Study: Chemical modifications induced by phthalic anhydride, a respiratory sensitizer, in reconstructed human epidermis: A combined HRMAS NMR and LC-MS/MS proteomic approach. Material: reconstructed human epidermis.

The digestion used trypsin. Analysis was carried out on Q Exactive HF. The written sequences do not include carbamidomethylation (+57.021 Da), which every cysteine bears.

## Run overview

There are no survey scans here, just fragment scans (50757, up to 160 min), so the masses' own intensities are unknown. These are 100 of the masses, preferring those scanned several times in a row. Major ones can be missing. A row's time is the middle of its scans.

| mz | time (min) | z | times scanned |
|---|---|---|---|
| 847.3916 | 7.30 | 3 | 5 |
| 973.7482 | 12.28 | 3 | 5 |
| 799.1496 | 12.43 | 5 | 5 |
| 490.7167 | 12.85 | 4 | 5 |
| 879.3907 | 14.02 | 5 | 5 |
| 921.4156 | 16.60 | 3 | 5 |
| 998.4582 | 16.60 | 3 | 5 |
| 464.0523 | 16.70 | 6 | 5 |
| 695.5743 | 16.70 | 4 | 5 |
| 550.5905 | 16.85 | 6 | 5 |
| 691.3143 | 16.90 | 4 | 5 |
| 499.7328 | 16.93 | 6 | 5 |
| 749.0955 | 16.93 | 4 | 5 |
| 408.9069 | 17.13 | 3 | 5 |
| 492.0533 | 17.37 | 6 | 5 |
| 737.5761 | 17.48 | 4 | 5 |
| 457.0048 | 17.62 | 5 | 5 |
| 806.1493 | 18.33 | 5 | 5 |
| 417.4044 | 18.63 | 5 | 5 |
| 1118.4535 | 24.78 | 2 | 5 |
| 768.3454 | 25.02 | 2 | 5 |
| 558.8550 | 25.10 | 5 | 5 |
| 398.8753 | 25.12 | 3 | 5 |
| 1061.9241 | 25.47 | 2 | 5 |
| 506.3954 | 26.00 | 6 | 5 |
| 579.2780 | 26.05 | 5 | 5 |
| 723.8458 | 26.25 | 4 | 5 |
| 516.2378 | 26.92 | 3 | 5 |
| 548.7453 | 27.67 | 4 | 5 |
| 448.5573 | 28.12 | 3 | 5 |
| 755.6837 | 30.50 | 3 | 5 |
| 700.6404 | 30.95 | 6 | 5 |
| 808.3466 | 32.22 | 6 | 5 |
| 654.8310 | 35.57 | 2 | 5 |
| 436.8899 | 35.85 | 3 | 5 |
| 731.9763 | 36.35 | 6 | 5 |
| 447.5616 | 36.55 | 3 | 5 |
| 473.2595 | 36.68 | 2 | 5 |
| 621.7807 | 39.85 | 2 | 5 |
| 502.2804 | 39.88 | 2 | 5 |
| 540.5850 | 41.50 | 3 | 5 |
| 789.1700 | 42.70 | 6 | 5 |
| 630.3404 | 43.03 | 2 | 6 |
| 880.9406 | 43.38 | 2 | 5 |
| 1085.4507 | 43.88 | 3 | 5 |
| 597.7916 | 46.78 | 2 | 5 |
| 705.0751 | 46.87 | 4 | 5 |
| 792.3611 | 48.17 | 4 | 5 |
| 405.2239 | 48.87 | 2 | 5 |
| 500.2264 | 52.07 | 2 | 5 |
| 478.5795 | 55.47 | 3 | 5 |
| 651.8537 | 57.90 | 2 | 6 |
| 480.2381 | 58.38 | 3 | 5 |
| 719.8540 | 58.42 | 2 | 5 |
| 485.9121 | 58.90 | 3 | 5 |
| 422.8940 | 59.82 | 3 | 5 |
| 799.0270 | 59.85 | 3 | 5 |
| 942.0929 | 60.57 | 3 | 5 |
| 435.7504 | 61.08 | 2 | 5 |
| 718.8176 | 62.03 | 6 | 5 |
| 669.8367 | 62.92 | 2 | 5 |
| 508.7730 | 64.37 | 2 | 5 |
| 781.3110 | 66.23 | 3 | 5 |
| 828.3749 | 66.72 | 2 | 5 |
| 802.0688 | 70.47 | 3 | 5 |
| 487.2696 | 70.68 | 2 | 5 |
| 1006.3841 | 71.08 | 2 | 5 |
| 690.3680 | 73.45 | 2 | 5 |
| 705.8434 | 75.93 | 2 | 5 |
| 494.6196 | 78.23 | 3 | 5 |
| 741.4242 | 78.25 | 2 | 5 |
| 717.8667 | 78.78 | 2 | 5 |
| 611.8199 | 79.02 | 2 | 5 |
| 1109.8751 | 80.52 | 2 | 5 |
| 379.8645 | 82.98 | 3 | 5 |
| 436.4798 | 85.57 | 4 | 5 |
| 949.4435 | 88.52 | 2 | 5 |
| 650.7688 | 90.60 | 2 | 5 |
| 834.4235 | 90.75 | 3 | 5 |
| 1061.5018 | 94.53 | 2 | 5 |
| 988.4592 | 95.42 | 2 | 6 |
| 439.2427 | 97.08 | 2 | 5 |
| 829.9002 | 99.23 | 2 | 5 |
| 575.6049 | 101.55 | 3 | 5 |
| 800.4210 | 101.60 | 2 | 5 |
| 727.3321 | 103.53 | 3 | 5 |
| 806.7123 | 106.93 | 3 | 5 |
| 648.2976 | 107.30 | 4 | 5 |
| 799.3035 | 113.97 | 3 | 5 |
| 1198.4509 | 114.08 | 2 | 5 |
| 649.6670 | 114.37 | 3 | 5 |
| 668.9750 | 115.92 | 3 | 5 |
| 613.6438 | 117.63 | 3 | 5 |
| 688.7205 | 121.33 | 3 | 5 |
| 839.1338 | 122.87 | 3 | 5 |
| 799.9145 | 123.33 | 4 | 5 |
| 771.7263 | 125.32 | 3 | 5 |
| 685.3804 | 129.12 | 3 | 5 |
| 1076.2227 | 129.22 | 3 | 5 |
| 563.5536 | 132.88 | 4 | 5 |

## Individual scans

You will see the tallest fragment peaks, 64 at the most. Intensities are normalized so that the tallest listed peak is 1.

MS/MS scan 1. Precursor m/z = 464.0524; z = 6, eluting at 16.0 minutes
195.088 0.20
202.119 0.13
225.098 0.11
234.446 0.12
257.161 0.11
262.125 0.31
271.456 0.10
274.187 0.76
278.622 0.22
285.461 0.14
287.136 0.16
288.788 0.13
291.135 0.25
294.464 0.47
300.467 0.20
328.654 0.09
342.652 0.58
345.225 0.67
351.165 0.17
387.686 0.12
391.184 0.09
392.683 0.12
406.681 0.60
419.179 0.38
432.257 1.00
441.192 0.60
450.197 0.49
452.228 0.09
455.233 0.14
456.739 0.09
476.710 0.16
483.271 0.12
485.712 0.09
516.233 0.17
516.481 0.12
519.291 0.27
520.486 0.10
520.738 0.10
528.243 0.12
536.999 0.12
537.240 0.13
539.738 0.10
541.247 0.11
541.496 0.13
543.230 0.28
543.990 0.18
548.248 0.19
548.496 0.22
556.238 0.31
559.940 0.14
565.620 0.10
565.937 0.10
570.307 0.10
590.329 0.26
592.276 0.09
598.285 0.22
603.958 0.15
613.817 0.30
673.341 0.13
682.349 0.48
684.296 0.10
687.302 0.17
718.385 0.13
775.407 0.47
Proposed sequence: HGSHHQQSADSSR[+0.9840]HSGIGHGQASSAVR [very likely]
Peaks accounted for: y2 274.187, y3 345.225, y4 432.257, y5 519.291, y6 590.329, y7 718.385, y8 775.407, y9^2 456.739, y13^2 613.817, y14^2 682.349, y14^3 455.233, y17^3 565.620, y18^3 603.958, b2 195.088, b4 419.179, b5 556.238, b5^2 278.622, b6 684.296, b6^2 342.652, b7^2 406.681, b7^3 271.456, b8^2 450.197, b8^3 300.467, b9^2 485.712, b10^2 543.230, y2-NH3 257.161, y14-H2O^2 673.341, b8-H2O^2 441.192, b9-H2O^2 476.710, a4 391.184, a5 528.243, SH internal 225.098, QSA internal 287.136

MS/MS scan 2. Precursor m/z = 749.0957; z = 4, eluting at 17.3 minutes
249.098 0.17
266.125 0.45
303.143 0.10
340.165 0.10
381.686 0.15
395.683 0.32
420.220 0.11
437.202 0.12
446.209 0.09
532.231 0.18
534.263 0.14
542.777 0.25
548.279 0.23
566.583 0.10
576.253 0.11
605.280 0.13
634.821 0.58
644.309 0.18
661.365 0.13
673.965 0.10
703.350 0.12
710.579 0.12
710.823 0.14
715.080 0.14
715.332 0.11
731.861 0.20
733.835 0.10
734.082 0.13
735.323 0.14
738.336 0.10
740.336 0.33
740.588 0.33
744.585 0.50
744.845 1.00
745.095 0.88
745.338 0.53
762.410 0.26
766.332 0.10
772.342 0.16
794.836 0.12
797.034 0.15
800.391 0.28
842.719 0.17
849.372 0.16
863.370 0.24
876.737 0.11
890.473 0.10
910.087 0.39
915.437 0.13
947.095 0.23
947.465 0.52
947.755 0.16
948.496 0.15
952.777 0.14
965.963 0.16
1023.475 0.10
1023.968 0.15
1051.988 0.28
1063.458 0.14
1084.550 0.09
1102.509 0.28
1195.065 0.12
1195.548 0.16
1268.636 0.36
Proposed sequence: HQTTHGQTGDTTEHGHPSHGQTIQTGSR [near certain]
Peaks accounted for: y4 420.220, y5 548.279, y6 661.365, y7 762.410, y8 890.473, y10 1084.550, y10^2 542.777, y12 1268.636, y12^2 634.821, y13^2 703.350, y14^2 731.861, y15^2 800.391, y17^2 915.437, y18^2 965.963, y18^3 644.309, y19^2 1023.475, y20^2 1051.988, y21^2 1102.509, y23^3 797.034, y24^3 842.719, y26^3 910.087, y27^3 952.777, b2 266.125, b5 605.280, b5^2 303.143, b7^2 395.683, b8^2 446.209, b10 1063.458, b10^2 532.231, b14^2 766.332, b15^2 794.836, b16^2 863.370, y10-NH3^2 534.263, b2-NH3 249.098, b7-H2O 772.342, b8-H2O^2 437.202, p-NH3^4 744.845, p-NH3^4 13C 745.095, y19^2 13C 1023.968

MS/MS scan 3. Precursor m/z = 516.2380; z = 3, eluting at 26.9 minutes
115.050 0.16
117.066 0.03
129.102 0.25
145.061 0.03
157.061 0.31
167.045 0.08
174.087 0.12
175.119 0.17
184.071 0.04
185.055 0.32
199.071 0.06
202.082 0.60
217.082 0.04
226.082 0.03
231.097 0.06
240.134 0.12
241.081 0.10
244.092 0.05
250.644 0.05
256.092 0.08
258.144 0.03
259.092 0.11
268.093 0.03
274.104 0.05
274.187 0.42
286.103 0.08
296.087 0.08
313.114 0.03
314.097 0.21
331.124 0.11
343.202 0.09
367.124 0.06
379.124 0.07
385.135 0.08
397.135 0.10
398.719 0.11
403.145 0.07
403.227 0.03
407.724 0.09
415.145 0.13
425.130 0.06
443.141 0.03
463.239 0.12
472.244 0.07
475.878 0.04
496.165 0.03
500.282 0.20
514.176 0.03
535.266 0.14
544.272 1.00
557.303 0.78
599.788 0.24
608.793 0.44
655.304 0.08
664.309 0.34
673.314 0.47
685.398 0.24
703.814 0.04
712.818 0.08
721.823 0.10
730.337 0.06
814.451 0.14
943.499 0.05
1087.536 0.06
Proposed sequence: SNEEGSEEKGPEVR [near certain]
Peaks accounted for: y1 175.119, y2 274.187, y3 403.227, y4 500.282, y4^2 250.644, y5 557.303, y6 685.398, y6^2 343.202, y7^2 407.724, y8^2 472.244, y10 1087.536, y10^2 544.272, y11^2 608.793, y12^2 673.314, y13^2 730.337, b2 202.082, b3 331.124, y7-H2O^2 398.719, y8-H2O^2 463.239, y10-H2O^2 535.266, y11-H2O^2 599.788, y12-H2O^2 664.309, y13-NH3^2 721.823, b2-H2O 184.071, b2-NH3 185.055, b3-H2O 313.114, b3-NH3 314.097, b4-NH3 443.141, a2 174.087, GS-CO internal 117.066, GS internal 145.061, SE-H2O internal 199.071, SE internal 217.082, NE-H2O internal 226.082, EE-CO internal 231.097, EK-H2O internal 240.134, EE-H2O internal 241.081, NE internal 244.092, EGS-H2O internal 256.092, EK internal 258.144, EE internal 259.092, EGS internal 274.104, EEGS internal 403.145

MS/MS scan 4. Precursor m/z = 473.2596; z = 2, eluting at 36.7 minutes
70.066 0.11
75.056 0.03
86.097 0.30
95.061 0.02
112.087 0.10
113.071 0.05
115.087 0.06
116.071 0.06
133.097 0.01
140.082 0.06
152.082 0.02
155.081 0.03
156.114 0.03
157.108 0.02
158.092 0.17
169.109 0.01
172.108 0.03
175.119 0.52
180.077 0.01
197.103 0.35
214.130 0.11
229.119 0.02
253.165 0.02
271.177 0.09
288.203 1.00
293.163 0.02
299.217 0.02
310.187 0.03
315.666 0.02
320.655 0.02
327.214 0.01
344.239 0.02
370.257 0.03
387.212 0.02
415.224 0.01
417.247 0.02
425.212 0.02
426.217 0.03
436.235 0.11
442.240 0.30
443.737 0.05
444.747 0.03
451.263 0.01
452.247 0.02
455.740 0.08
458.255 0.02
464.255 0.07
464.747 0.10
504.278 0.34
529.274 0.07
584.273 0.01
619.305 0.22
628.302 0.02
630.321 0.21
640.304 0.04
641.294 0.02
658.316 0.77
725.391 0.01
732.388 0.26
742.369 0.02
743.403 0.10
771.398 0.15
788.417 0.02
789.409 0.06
Proposed sequence: GRLDSELR [near certain]
Peaks accounted for: y1 175.119, y2 288.203, y3 417.247, y4 504.278, y5 619.305, y6 732.388, y7^2 444.747, b2 214.130, b3 327.214, b4 442.240, b5 529.274, b6 658.316, b7 771.398, y1-H2O 157.108, y1-NH3 158.092, y2-NH3 271.177, y7-NH3^2 436.235, b2-NH3 197.103, b3-NH3 310.187, b4-NH3 425.212, b6-H2O 640.304, b6-NH3 641.294, b6-H2O^2 320.655, a3 299.217, a6 630.321, a7 743.403, p-H2O^2 464.255, p-NH3^2 464.747, LD internal 229.119, imm. L/I 86.097, imm. R-NH3 112.087

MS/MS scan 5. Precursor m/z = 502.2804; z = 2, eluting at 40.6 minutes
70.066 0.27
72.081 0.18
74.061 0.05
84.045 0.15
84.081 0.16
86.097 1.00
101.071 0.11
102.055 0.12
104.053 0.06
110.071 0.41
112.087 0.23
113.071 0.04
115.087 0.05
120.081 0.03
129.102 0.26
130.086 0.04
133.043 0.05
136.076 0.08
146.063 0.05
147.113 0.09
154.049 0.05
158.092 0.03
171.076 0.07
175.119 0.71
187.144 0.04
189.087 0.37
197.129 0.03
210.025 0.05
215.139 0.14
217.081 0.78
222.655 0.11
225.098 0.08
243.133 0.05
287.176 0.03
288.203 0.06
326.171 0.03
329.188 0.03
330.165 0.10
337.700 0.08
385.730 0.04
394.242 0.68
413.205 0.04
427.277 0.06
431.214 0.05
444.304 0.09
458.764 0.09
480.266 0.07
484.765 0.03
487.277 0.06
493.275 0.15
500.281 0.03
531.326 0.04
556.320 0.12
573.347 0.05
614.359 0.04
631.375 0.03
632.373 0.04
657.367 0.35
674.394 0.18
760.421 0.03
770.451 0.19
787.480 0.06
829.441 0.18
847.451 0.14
Proposed sequence: SEITELRR [near certain]
Peaks accounted for: y1 175.119, y3 444.304, y4 573.347, y4^2 287.176, y5 674.394, y5^2 337.700, y6 787.480, y6^2 394.242, y7^2 458.764, b2 217.081, b3 330.165, b4 431.214, b7 829.441, y1-NH3 158.092, y3-NH3 427.277, y4-NH3 556.320, y5-NH3 657.367, y5-NH3^2 329.188, y6-NH3 770.451, y6-NH3^2 385.730, b4-H2O 413.205, a2 189.087, p-H2O^2 493.275, IT-CO internal 187.144, IT-H2O internal 197.129, IT internal 215.139, EI internal 243.133, TELR internal 500.281, imm. T 74.061, imm. E-H2O 84.045, imm. L/I 86.097, imm. E 102.055, imm. R-NH3 112.087

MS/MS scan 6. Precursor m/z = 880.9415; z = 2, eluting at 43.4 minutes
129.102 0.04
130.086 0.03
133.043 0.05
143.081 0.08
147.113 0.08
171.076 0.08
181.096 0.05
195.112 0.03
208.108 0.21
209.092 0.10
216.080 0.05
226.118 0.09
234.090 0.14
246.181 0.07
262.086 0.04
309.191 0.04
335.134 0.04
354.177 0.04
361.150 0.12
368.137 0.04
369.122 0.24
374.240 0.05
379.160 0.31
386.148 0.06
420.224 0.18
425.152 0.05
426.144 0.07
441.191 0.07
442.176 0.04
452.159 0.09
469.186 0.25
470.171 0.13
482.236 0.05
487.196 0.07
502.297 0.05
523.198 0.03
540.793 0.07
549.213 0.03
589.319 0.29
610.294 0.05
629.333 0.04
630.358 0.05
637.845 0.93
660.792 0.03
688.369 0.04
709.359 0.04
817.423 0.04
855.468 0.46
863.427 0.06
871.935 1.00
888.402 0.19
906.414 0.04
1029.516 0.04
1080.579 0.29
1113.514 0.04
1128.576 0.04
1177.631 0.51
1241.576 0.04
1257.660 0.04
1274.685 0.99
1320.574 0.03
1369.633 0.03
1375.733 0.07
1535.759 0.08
Proposed sequence: QPCTPPPQPQQQQVK [near certain]
Peaks accounted for: y1 147.113, y2 246.181, y3 374.240, y4 502.297, y5 630.358, y7 855.468, y9 1080.579, y9^2 540.793, y10 1177.631, y10^2 589.319, y11 1274.685, y11^2 637.845, y12 1375.733, y12^2 688.369, y13 1535.759, b2 226.118, b3 386.148, b4 487.196, b8 906.414, y1-H2O 129.102, y1-NH3 130.086, y11-NH3 1257.660, y11-NH3^2 629.333, b2-H2O 208.108, b2-NH3 209.092, b3-H2O 368.137, b3-NH3 369.122, b4-H2O 469.186, b4-NH3 470.171, b8-H2O 888.402, b10-H2O 1113.514, b11-H2O 1241.576, b12-H2O 1369.633, p-H2O^2 871.935, PP internal 195.112, CT-CO internal 234.090, CT internal 262.086, QPQ internal 354.177, PPPQ internal 420.224, QPQQ internal 482.236, PQQQQ internal 610.294, PQQQQV internal 709.359, imm. C(cam) 133.043

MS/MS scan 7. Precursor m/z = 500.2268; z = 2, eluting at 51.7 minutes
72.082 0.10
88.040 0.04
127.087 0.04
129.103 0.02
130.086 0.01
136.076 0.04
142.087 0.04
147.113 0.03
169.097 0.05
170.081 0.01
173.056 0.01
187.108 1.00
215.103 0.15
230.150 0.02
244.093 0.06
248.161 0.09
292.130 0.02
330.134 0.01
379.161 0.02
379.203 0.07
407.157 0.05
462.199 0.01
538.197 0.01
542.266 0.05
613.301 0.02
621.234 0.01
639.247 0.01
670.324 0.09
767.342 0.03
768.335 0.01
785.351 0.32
Proposed sequence: DVDGAYMTK [near certain]
Peaks accounted for: y1 147.113, y2 248.161, y3 379.203, y4 542.266, y5 613.301, y6 670.324, y7 785.351, b2 215.103, b3 330.134, y1-H2O 129.103, y1-NH3 130.086, y2-H2O 230.150, y7-H2O 767.342, a1 88.040, a2 187.108, DG internal 173.056, DGA internal 244.093, GAY internal 292.130, DGAY internal 407.157, imm. V 72.082, imm. Y 136.076

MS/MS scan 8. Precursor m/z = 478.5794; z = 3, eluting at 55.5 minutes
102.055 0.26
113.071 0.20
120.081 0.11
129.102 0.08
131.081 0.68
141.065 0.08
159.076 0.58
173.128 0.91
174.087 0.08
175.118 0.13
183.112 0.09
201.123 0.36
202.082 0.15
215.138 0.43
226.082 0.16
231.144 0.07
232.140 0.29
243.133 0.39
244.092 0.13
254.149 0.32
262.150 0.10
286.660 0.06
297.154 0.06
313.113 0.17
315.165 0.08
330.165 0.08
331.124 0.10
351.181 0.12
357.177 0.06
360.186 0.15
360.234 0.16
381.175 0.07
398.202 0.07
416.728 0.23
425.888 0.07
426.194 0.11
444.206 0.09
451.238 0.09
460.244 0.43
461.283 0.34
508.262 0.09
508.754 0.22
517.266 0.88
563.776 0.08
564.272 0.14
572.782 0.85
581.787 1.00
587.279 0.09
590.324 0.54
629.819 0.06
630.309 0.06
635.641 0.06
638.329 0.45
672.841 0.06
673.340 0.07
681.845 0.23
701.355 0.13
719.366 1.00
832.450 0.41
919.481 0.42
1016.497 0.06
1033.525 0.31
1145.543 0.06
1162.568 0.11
Proposed sequence: ASLENSLEETKGR [near certain]
Peaks accounted for: y1 175.118, y2 232.140, y3 360.234, y4 461.283, y4^2 231.144, y5 590.324, y6 719.366, y6^2 360.186, y7 832.450, y7^2 416.728, y8 919.481, y8^2 460.244, y9 1033.525, y9^2 517.266, y10 1162.568, y10^2 581.787, y11^2 638.329, y11^3 425.888, y12^2 681.845, b2 159.076, b12^2 630.309, y5-H2O^2 286.660, y6-H2O 701.355, y6-H2O^2 351.181, y8-H2O^2 451.238, y9-NH3 1016.497, y9-H2O^2 508.262, y9-NH3^2 508.754, y10-NH3 1145.543, y10-H2O^2 572.782, y11-NH3^2 629.819, y12-H2O^2 672.841, b2-H2O 141.065, b3-H2O 254.149, a2 131.081, SL-CO internal 173.128, NS-CO internal 174.087, SL-H2O internal 183.112, SL internal 201.123, NS internal 202.082, LE-CO internal 215.138, EN-H2O internal 226.082, LE internal 243.133, EN internal 244.092, NSL-H2O internal 297.154, ENS-H2O internal 313.113, NSL internal 315.165, SLE internal 330.165, ENS internal 331.124, LEN internal 357.177, SLEN internal 444.206, imm. E 102.055, y12-H2O^2 13C 673.340

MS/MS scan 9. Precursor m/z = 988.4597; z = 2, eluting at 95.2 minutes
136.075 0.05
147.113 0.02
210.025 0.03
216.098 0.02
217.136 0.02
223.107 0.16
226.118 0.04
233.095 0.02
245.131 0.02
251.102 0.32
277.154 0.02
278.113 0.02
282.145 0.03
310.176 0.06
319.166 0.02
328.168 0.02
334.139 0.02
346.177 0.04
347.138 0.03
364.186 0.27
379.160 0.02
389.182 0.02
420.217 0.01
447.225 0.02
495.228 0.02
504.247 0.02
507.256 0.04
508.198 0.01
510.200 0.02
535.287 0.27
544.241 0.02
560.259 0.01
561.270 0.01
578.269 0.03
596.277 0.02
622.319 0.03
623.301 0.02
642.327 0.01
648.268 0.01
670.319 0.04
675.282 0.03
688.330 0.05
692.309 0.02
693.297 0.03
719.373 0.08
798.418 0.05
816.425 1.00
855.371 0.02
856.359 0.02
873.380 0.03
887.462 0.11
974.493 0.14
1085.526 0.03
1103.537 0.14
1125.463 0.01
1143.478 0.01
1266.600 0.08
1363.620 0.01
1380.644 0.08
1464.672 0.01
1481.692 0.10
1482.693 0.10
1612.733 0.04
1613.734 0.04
Proposed sequence: SYLMTNYESAPPSPQYK [near certain]
Peaks accounted for: y1 147.113, y2 310.176, y4 535.287, y5 622.319, y6 719.373, y7 816.425, y8 887.462, y9 974.493, y10 1103.537, y11 1266.600, y12 1380.644, y13 1481.692, y14 1612.733, b2 251.102, b3 364.186, b4 495.228, b5 596.277, b7 873.380, y7-H2O 798.418, y10-H2O 1085.526, y12-NH3 1363.620, y13-NH3 1464.672, b2-H2O 233.095, b3-H2O 346.177, b5-H2O 578.269, b6-H2O 692.309, b6-NH3 693.297, b7-H2O 855.371, b7-NH3 856.359, a2 223.107, TN internal 216.098, LM-CO internal 217.136, PQ internal 226.118, LM internal 245.131, YL internal 277.154, NY internal 278.113, PPS internal 282.145, MTN internal 347.138, TNY internal 379.160, PQY internal 389.182, PPSPQ internal 507.256, MTNY internal 510.200, PPSPQY internal 670.319, imm. Y 136.075, y13 13C 1482.693, y14 13C 1613.734

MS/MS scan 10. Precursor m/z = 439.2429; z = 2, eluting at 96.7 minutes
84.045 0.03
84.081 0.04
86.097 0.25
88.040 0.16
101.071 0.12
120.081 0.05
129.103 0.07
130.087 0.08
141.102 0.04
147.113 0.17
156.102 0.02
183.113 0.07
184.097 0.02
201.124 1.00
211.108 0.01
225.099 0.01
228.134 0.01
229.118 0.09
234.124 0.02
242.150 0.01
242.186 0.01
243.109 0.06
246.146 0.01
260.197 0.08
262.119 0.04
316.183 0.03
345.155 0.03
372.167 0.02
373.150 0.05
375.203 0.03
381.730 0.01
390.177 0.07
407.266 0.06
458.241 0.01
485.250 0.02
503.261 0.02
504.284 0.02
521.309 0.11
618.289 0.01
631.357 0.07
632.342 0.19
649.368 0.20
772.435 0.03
Proposed sequence: DLQNFLK [near certain]
Peaks accounted for: y1 147.113, y2 260.197, y3 407.266, y4 521.309, y5 649.368, y6^2 381.730, b2 229.118, b5 618.289, y1-H2O 129.103, y1-NH3 130.087, y2-H2O 242.186, y4-NH3 504.284, y5-NH3 632.342, b2-H2O 211.108, a1 88.040, a2 201.124, NF-CO internal 234.124, LQ internal 242.150, QN internal 243.109, NF internal 262.119, NFL internal 375.203, QNF internal 390.177, LQNF internal 503.261, imm. Q-NH3 84.045, imm. K-NH3 84.081, imm. L/I 86.097, imm. Q 101.071, imm. F 120.081

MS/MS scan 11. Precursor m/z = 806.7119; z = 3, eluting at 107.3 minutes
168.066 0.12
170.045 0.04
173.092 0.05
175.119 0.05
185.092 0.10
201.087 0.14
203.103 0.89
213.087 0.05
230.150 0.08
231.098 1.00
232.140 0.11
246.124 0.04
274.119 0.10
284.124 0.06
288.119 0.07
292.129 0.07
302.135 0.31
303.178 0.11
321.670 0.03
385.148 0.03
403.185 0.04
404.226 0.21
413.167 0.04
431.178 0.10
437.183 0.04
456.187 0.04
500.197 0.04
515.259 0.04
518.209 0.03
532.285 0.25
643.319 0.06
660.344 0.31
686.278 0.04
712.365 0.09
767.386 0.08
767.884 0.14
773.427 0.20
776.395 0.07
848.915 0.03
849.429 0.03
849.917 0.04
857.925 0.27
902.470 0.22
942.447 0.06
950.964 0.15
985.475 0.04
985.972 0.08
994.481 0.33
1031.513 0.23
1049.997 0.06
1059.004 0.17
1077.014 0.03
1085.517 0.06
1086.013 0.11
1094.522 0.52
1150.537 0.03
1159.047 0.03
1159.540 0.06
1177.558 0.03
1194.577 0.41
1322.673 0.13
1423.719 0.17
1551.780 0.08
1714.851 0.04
Proposed sequence: TEAESWYQTKYEELQQTAGR [near certain]
Peaks accounted for: y1 175.119, y2 232.140, y3 303.178, y4 404.226, y5 532.285, y6 660.344, y7 773.427, y8 902.470, y9 1031.513, y10 1194.577, y11 1322.673, y12 1423.719, y12^2 712.365, y13 1551.780, y13^2 776.395, y14 1714.851, y14^2 857.925, y15^2 950.964, y16^2 994.481, y17^2 1059.004, y18^2 1094.522, y19^2 1159.047, b2 231.098, b3 302.135, b4 431.178, b5 518.209, y5-NH3 515.259, y6-NH3 643.319, y6-H2O^2 321.670, y10-NH3 1177.558, y13-H2O^2 767.386, y13-NH3^2 767.884, y14-H2O^2 848.915, y15-NH3^2 942.447, y16-H2O^2 985.475, y16-NH3^2 985.972, y17-H2O^2 1049.997, y18-H2O^2 1085.517, y18-NH3^2 1086.013, y19-NH3^2 1150.537, b2-H2O 213.087, b3-H2O 284.124, b4-H2O 413.167, b5-H2O 500.197, b6-H2O 686.278, a2 203.103, a4 403.185, TA internal 173.092, EA internal 201.087, TK internal 230.150, SW-CO internal 246.124, SW internal 274.119, AES internal 288.119, YQ internal 292.129, SWY internal 437.183, y19^2 13C 1159.540

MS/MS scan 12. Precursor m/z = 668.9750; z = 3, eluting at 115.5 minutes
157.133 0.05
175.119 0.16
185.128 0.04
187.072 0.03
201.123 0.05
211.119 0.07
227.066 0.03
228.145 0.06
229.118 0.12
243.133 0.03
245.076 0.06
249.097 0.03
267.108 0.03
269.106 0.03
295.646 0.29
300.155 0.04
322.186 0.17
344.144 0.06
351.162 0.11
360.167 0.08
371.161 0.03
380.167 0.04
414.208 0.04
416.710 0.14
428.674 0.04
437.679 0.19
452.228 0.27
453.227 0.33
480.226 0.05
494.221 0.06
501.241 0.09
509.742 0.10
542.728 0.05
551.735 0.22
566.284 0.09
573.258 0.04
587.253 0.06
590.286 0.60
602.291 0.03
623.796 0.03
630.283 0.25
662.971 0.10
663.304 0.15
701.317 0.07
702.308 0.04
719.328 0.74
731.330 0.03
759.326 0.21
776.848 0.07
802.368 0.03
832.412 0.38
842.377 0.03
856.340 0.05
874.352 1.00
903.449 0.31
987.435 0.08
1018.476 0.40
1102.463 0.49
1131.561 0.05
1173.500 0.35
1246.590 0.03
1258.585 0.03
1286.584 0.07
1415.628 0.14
Proposed sequence: AREGSEEDLDALEHMFR [near certain]
Peaks accounted for: y1 175.119, y2 322.186, y3 453.227, y4 590.286, y4^2 295.646, y5 719.328, y5^2 360.167, y6 832.412, y6^2 416.710, y7 903.449, y7^2 452.228, y8 1018.476, y8^2 509.742, y9 1131.561, y9^2 566.284, y10 1246.590, y10^2 623.796, b2 228.145, b4 414.208, b5 501.241, b6 630.283, b7 759.326, b7^2 380.167, b8 874.352, b8^2 437.679, b9 987.435, b9^2 494.221, b10 1102.463, b10^2 551.735, b11 1173.500, b11^2 587.253, b12 1286.584, b13 1415.628, b14^2 776.848, y4-NH3 573.258, y5-H2O 701.317, y5-NH3 702.308, y5-H2O^2 351.162, b2-NH3 211.119, b7-H2O^2 371.161, b8-H2O 856.340, b8-H2O^2 428.674, b10-H2O^2 542.728, a6 602.291, a7 731.330, a12 1258.585, p-H2O^3 662.971, p-NH3^3 663.304, AL-CO internal 157.133, AL internal 185.128, EG internal 187.072, DL-CO internal 201.123, ED-H2O internal 227.066, DL internal 229.118, LE internal 243.133, ED internal 245.076, EH-H2O internal 249.097, EH internal 267.108, HM internal 269.106, LDA internal 300.155, DLD internal 344.144

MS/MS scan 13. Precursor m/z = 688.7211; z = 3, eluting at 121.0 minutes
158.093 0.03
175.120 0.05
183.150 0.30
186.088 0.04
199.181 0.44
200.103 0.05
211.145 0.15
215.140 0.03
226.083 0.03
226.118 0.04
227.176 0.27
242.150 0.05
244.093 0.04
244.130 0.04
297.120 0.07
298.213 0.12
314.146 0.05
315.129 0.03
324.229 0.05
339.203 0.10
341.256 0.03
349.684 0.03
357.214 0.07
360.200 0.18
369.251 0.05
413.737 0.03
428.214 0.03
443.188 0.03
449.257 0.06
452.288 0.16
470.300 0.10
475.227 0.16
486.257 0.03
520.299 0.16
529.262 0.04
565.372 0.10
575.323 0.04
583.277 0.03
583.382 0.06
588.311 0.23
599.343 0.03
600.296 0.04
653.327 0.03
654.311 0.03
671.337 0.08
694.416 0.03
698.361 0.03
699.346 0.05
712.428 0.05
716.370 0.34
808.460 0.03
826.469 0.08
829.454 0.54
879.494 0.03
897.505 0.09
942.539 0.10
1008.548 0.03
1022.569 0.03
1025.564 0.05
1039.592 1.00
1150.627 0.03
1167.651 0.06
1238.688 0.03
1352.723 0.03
Proposed sequence: IIAATIENAQPILQIDNAR [near certain]
Peaks accounted for: y1 175.120, y3 360.200, y4 475.227, y5 588.311, y6 716.370, y7 829.454, y8 942.539, y9 1039.592, y9^2 520.299, y10 1167.651, y11 1238.688, y12 1352.723, b2 227.176, b3 298.213, b4 369.251, b5 470.300, b6 583.382, b7 712.428, b8 826.469, b9 897.505, b10 1025.564, y1-NH3 158.093, y6-H2O 698.361, y6-NH3 699.346, y6-H2O^2 349.684, y9-NH3 1022.569, y10-NH3 1150.627, y10-H2O^2 575.323, b5-H2O 452.288, b6-H2O 565.372, b7-H2O 694.416, b8-H2O 808.460, b9-H2O 879.494, a2 199.181, a4 341.256, PI-CO internal 183.150, NA internal 186.088, AQ internal 200.103, PI internal 211.145, TI internal 215.140, EN-H2O internal 226.083, QP internal 226.118, LQ internal 242.150, EN internal 244.093, AAT internal 244.130, ENA-H2O internal 297.120, NAQ internal 314.146, ENA internal 315.129, PIL internal 324.229, QPI internal 339.203, IAAT internal 357.214, IENA internal 428.214, ENAQ internal 443.188

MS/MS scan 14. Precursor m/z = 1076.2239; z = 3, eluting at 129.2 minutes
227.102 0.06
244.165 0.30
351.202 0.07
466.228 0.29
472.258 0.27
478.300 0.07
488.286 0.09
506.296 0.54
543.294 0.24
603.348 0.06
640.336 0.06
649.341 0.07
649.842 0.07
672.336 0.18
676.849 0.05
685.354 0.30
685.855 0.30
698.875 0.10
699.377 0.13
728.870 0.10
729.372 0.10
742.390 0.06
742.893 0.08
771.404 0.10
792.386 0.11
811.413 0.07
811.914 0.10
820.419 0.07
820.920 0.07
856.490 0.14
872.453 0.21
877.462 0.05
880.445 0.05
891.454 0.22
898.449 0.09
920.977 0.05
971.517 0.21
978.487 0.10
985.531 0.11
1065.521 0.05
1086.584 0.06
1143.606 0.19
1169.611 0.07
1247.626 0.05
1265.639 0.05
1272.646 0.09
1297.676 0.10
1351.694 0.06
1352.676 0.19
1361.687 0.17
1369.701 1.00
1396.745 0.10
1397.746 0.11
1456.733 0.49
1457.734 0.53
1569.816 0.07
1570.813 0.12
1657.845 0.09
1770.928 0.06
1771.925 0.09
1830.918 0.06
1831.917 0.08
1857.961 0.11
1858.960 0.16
Proposed sequence: KYTLPPGVDPTQVSSSLSPEGTLTVEAPMPK [near certain]
Peaks accounted for: y2 244.165, y4 472.258, y5 543.294, y6 672.336, y7 771.404, y8 872.453, y9 985.531, y10 1086.584, y11 1143.606, y12 1272.646, y13 1369.701, y13^2 685.354, y14 1456.733, y14^2 728.870, y15 1569.816, y18 1830.918, b4 506.296, b5 603.348, b8 856.490, b9 971.517, b11 1169.611, b12 1297.676, b12^2 649.341, b13 1396.745, b13^2 698.875, b14^2 742.390, b15 1570.813, b16 1657.845, b17 1770.928, b18 1857.961, y13-H2O 1351.694, y13-NH3 1352.676, b4-H2O 488.286, b12-H2O^2 640.336, b16-H2O^2 820.419, b18-NH3^2 920.977, a4 478.300, PE internal 227.102, PPGV internal 351.202, PPGVD internal 466.228, b12^2 13C 649.842, y13^2 13C 685.855, b13^2 13C 699.377, y14^2 13C 729.372, b14^2 13C 742.893, b16-H2O^2 13C 820.920, b13 13C 1397.746, y14 13C 1457.734, b17 13C 1771.925, y18 13C 1831.917, b18 13C 1858.960

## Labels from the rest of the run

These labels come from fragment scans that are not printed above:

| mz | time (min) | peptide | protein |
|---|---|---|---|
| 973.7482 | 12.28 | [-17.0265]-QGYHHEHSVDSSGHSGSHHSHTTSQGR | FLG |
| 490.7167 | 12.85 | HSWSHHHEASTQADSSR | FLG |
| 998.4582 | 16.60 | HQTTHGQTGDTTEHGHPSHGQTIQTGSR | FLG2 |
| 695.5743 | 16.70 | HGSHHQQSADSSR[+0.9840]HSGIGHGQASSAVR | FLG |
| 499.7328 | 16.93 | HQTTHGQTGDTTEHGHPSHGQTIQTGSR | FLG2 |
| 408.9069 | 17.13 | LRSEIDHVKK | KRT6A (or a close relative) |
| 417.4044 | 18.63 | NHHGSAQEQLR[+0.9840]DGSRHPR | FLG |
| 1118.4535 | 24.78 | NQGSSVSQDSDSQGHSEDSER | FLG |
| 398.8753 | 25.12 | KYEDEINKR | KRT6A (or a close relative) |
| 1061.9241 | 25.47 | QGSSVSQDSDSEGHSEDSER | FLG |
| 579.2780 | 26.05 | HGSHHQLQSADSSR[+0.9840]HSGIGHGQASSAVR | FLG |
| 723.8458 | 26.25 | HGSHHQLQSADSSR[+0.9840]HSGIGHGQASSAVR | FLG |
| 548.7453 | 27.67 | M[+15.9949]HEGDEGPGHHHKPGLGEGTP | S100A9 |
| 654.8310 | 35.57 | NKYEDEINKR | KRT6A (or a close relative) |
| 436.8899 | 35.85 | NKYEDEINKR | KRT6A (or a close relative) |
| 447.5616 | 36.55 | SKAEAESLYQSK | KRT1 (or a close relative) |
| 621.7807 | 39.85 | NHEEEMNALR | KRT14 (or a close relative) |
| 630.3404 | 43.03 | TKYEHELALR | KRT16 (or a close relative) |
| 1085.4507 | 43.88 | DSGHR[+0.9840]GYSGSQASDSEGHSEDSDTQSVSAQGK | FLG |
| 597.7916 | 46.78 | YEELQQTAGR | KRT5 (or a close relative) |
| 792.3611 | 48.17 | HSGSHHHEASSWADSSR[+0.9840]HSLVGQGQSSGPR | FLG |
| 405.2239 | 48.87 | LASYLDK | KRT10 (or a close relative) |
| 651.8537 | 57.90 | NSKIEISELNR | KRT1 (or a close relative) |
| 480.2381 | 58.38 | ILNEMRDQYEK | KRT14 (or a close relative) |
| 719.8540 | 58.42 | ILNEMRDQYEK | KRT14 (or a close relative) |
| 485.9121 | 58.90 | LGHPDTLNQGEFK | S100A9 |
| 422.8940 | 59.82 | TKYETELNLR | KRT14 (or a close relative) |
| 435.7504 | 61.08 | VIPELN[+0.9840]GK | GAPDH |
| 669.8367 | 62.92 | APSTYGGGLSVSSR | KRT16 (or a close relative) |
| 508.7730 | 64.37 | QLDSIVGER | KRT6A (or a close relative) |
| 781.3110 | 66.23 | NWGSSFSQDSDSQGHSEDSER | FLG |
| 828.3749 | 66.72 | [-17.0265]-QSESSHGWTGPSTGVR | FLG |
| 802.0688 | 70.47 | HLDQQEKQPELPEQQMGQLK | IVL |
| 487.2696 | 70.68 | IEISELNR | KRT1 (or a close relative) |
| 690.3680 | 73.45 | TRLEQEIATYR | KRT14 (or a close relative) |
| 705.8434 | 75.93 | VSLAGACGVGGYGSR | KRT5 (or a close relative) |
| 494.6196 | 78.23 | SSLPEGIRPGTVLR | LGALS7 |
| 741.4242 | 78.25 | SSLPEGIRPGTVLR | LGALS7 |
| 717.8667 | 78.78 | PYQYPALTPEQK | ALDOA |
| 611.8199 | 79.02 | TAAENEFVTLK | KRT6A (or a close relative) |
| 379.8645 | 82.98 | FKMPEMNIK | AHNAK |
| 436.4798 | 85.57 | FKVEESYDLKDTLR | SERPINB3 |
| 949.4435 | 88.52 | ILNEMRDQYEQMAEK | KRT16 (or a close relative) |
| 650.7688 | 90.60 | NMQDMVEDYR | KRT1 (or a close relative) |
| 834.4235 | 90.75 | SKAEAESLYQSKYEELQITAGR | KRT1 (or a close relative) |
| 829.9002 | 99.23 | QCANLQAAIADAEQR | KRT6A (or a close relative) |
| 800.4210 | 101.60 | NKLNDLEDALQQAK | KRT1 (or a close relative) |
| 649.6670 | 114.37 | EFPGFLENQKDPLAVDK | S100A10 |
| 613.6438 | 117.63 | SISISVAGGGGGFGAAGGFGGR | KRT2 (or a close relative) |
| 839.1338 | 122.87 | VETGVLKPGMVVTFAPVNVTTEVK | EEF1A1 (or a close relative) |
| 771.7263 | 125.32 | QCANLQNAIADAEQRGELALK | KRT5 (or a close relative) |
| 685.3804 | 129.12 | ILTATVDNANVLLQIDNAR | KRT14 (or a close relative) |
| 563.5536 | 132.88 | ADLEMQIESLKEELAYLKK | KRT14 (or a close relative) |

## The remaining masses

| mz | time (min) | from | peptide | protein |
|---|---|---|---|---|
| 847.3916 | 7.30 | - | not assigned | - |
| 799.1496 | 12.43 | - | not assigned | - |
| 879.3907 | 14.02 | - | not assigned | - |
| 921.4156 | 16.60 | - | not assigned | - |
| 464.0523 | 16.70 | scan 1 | HGSHHQQSADSSR[+0.9840]HSGIGHGQASSAVR | FLG |
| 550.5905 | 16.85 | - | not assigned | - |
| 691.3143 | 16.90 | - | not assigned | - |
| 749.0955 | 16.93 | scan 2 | HQTTHGQTGDTTEHGHPSHGQTIQTGSR | FLG2 |
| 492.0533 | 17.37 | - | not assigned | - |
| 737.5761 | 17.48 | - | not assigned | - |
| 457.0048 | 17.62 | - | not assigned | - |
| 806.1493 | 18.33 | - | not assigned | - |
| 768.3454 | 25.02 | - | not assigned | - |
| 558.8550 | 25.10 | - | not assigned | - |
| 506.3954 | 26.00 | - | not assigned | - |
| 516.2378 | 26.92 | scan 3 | SNEEGSEEKGPEVR | SFN |
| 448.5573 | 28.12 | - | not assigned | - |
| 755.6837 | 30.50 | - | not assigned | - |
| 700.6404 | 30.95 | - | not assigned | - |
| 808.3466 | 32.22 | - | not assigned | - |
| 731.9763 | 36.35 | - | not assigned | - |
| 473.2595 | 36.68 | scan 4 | GRLDSELR | KRT6A (or a close relative) |
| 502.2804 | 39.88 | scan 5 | SEITELRR | KRT10 (or a close relative) |
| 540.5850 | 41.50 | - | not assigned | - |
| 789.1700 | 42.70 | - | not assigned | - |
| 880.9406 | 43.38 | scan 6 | QPCTPPPQPQQQQVK | SPRR1A |
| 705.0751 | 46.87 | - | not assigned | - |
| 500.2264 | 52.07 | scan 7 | DVDGAYMTK | KRT1 (or a close relative) |
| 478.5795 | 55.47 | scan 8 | ASLENSLEETKGR | KRT14 (or a close relative) |
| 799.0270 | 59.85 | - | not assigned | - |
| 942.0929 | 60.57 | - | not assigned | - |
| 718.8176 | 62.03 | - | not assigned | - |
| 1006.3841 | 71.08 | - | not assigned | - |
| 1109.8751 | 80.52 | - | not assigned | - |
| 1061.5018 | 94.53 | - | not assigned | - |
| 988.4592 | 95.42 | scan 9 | SYLMTNYESAPPSPQYK | GGCT |
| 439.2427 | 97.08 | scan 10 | DLQNFLK | S100A9 |
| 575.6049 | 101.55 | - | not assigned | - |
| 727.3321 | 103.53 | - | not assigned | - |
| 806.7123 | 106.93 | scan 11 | TEAESWYQTKYEELQQTAGR | KRT5 (or a close relative) |
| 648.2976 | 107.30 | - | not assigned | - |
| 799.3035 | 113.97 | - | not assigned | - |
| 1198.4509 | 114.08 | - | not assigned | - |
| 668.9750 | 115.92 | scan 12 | AREGSEEDLDALEHMFR | CASP14 |
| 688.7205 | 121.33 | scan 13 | IIAATIENAQPILQIDNAR | KRT16 (or a close relative) |
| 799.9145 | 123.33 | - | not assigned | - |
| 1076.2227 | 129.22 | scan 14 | KYTLPPGVDPTQVSSSLSPEGTLTVEAPMPK | HSPB1 |

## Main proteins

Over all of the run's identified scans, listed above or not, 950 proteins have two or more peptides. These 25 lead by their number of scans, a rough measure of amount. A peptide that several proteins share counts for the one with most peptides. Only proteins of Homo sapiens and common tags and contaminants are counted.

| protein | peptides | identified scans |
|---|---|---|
| Filaggrin (FLG, P20930) | 308 | 1742 |
| Keratin, type I cytoskeletal 10 (KRT10, P13645) | 145 | 1144 |
| Keratin, type II cytoskeletal 1 (KRT1, P04264) | 100 | 1017 |
| Keratin, type II cytoskeletal 6A (KRT6A, P02538) | 109 | 958 |
| Keratin, type I cytoskeletal 14 (KRT14, P02533) | 96 | 758 |
| Keratin, type II cytoskeletal 2 epidermal (KRT2, P35908) | 68 | 532 |
| Filaggrin-2 (FLG2, Q5D862) | 116 | 471 |
| Keratin, type I cytoskeletal 16 (KRT16, P08779) | 56 | 396 |
| Keratin, type II cytoskeletal 5 (KRT5, P13647) | 64 | 373 |
| Desmoplakin (DSP, P15924) | 187 | 355 |
| Glyceraldehyde-3-phosphate dehydrogenase (GAPDH, P04406) | 38 | 247 |
| Keratin, type I cytoskeletal 17 (KRT17, Q04695) | 45 | 232 |
| Suprabasin (SBSN, Q6UWP8) | 63 | 229 |
| Neuroblast differentiation-associated protein AHNAK (AHNAK, Q09666) | 131 | 202 |
| Myosin-9 (MYH9, P35579) | 111 | 190 |
| Caspase-14 (CASP14, P31944) | 45 | 179 |
| Protein S100-A9 (S100A9, P06702) | 22 | 178 |
| Plectin (PLEC, Q15149) | 134 | 174 |
| Trichohyalin (TCHH, Q07283) | 90 | 167 |
| Involucrin (IVL, P07476) | 49 | 160 |
| Actin, cytoplasmic 2 (ACTG1, P63261) (or a close relative) | 36 | 158 |
| Serpin B3 (SERPINB3, P29508) | 46 | 147 |
| Bleomycin hydrolase (BLMH, Q13867) | 42 | 146 |
| Annexin A2 (ANXA2, P07355) | 44 | 132 |
| Pyruvate kinase PKM (PKM, P14618) | 44 | 129 |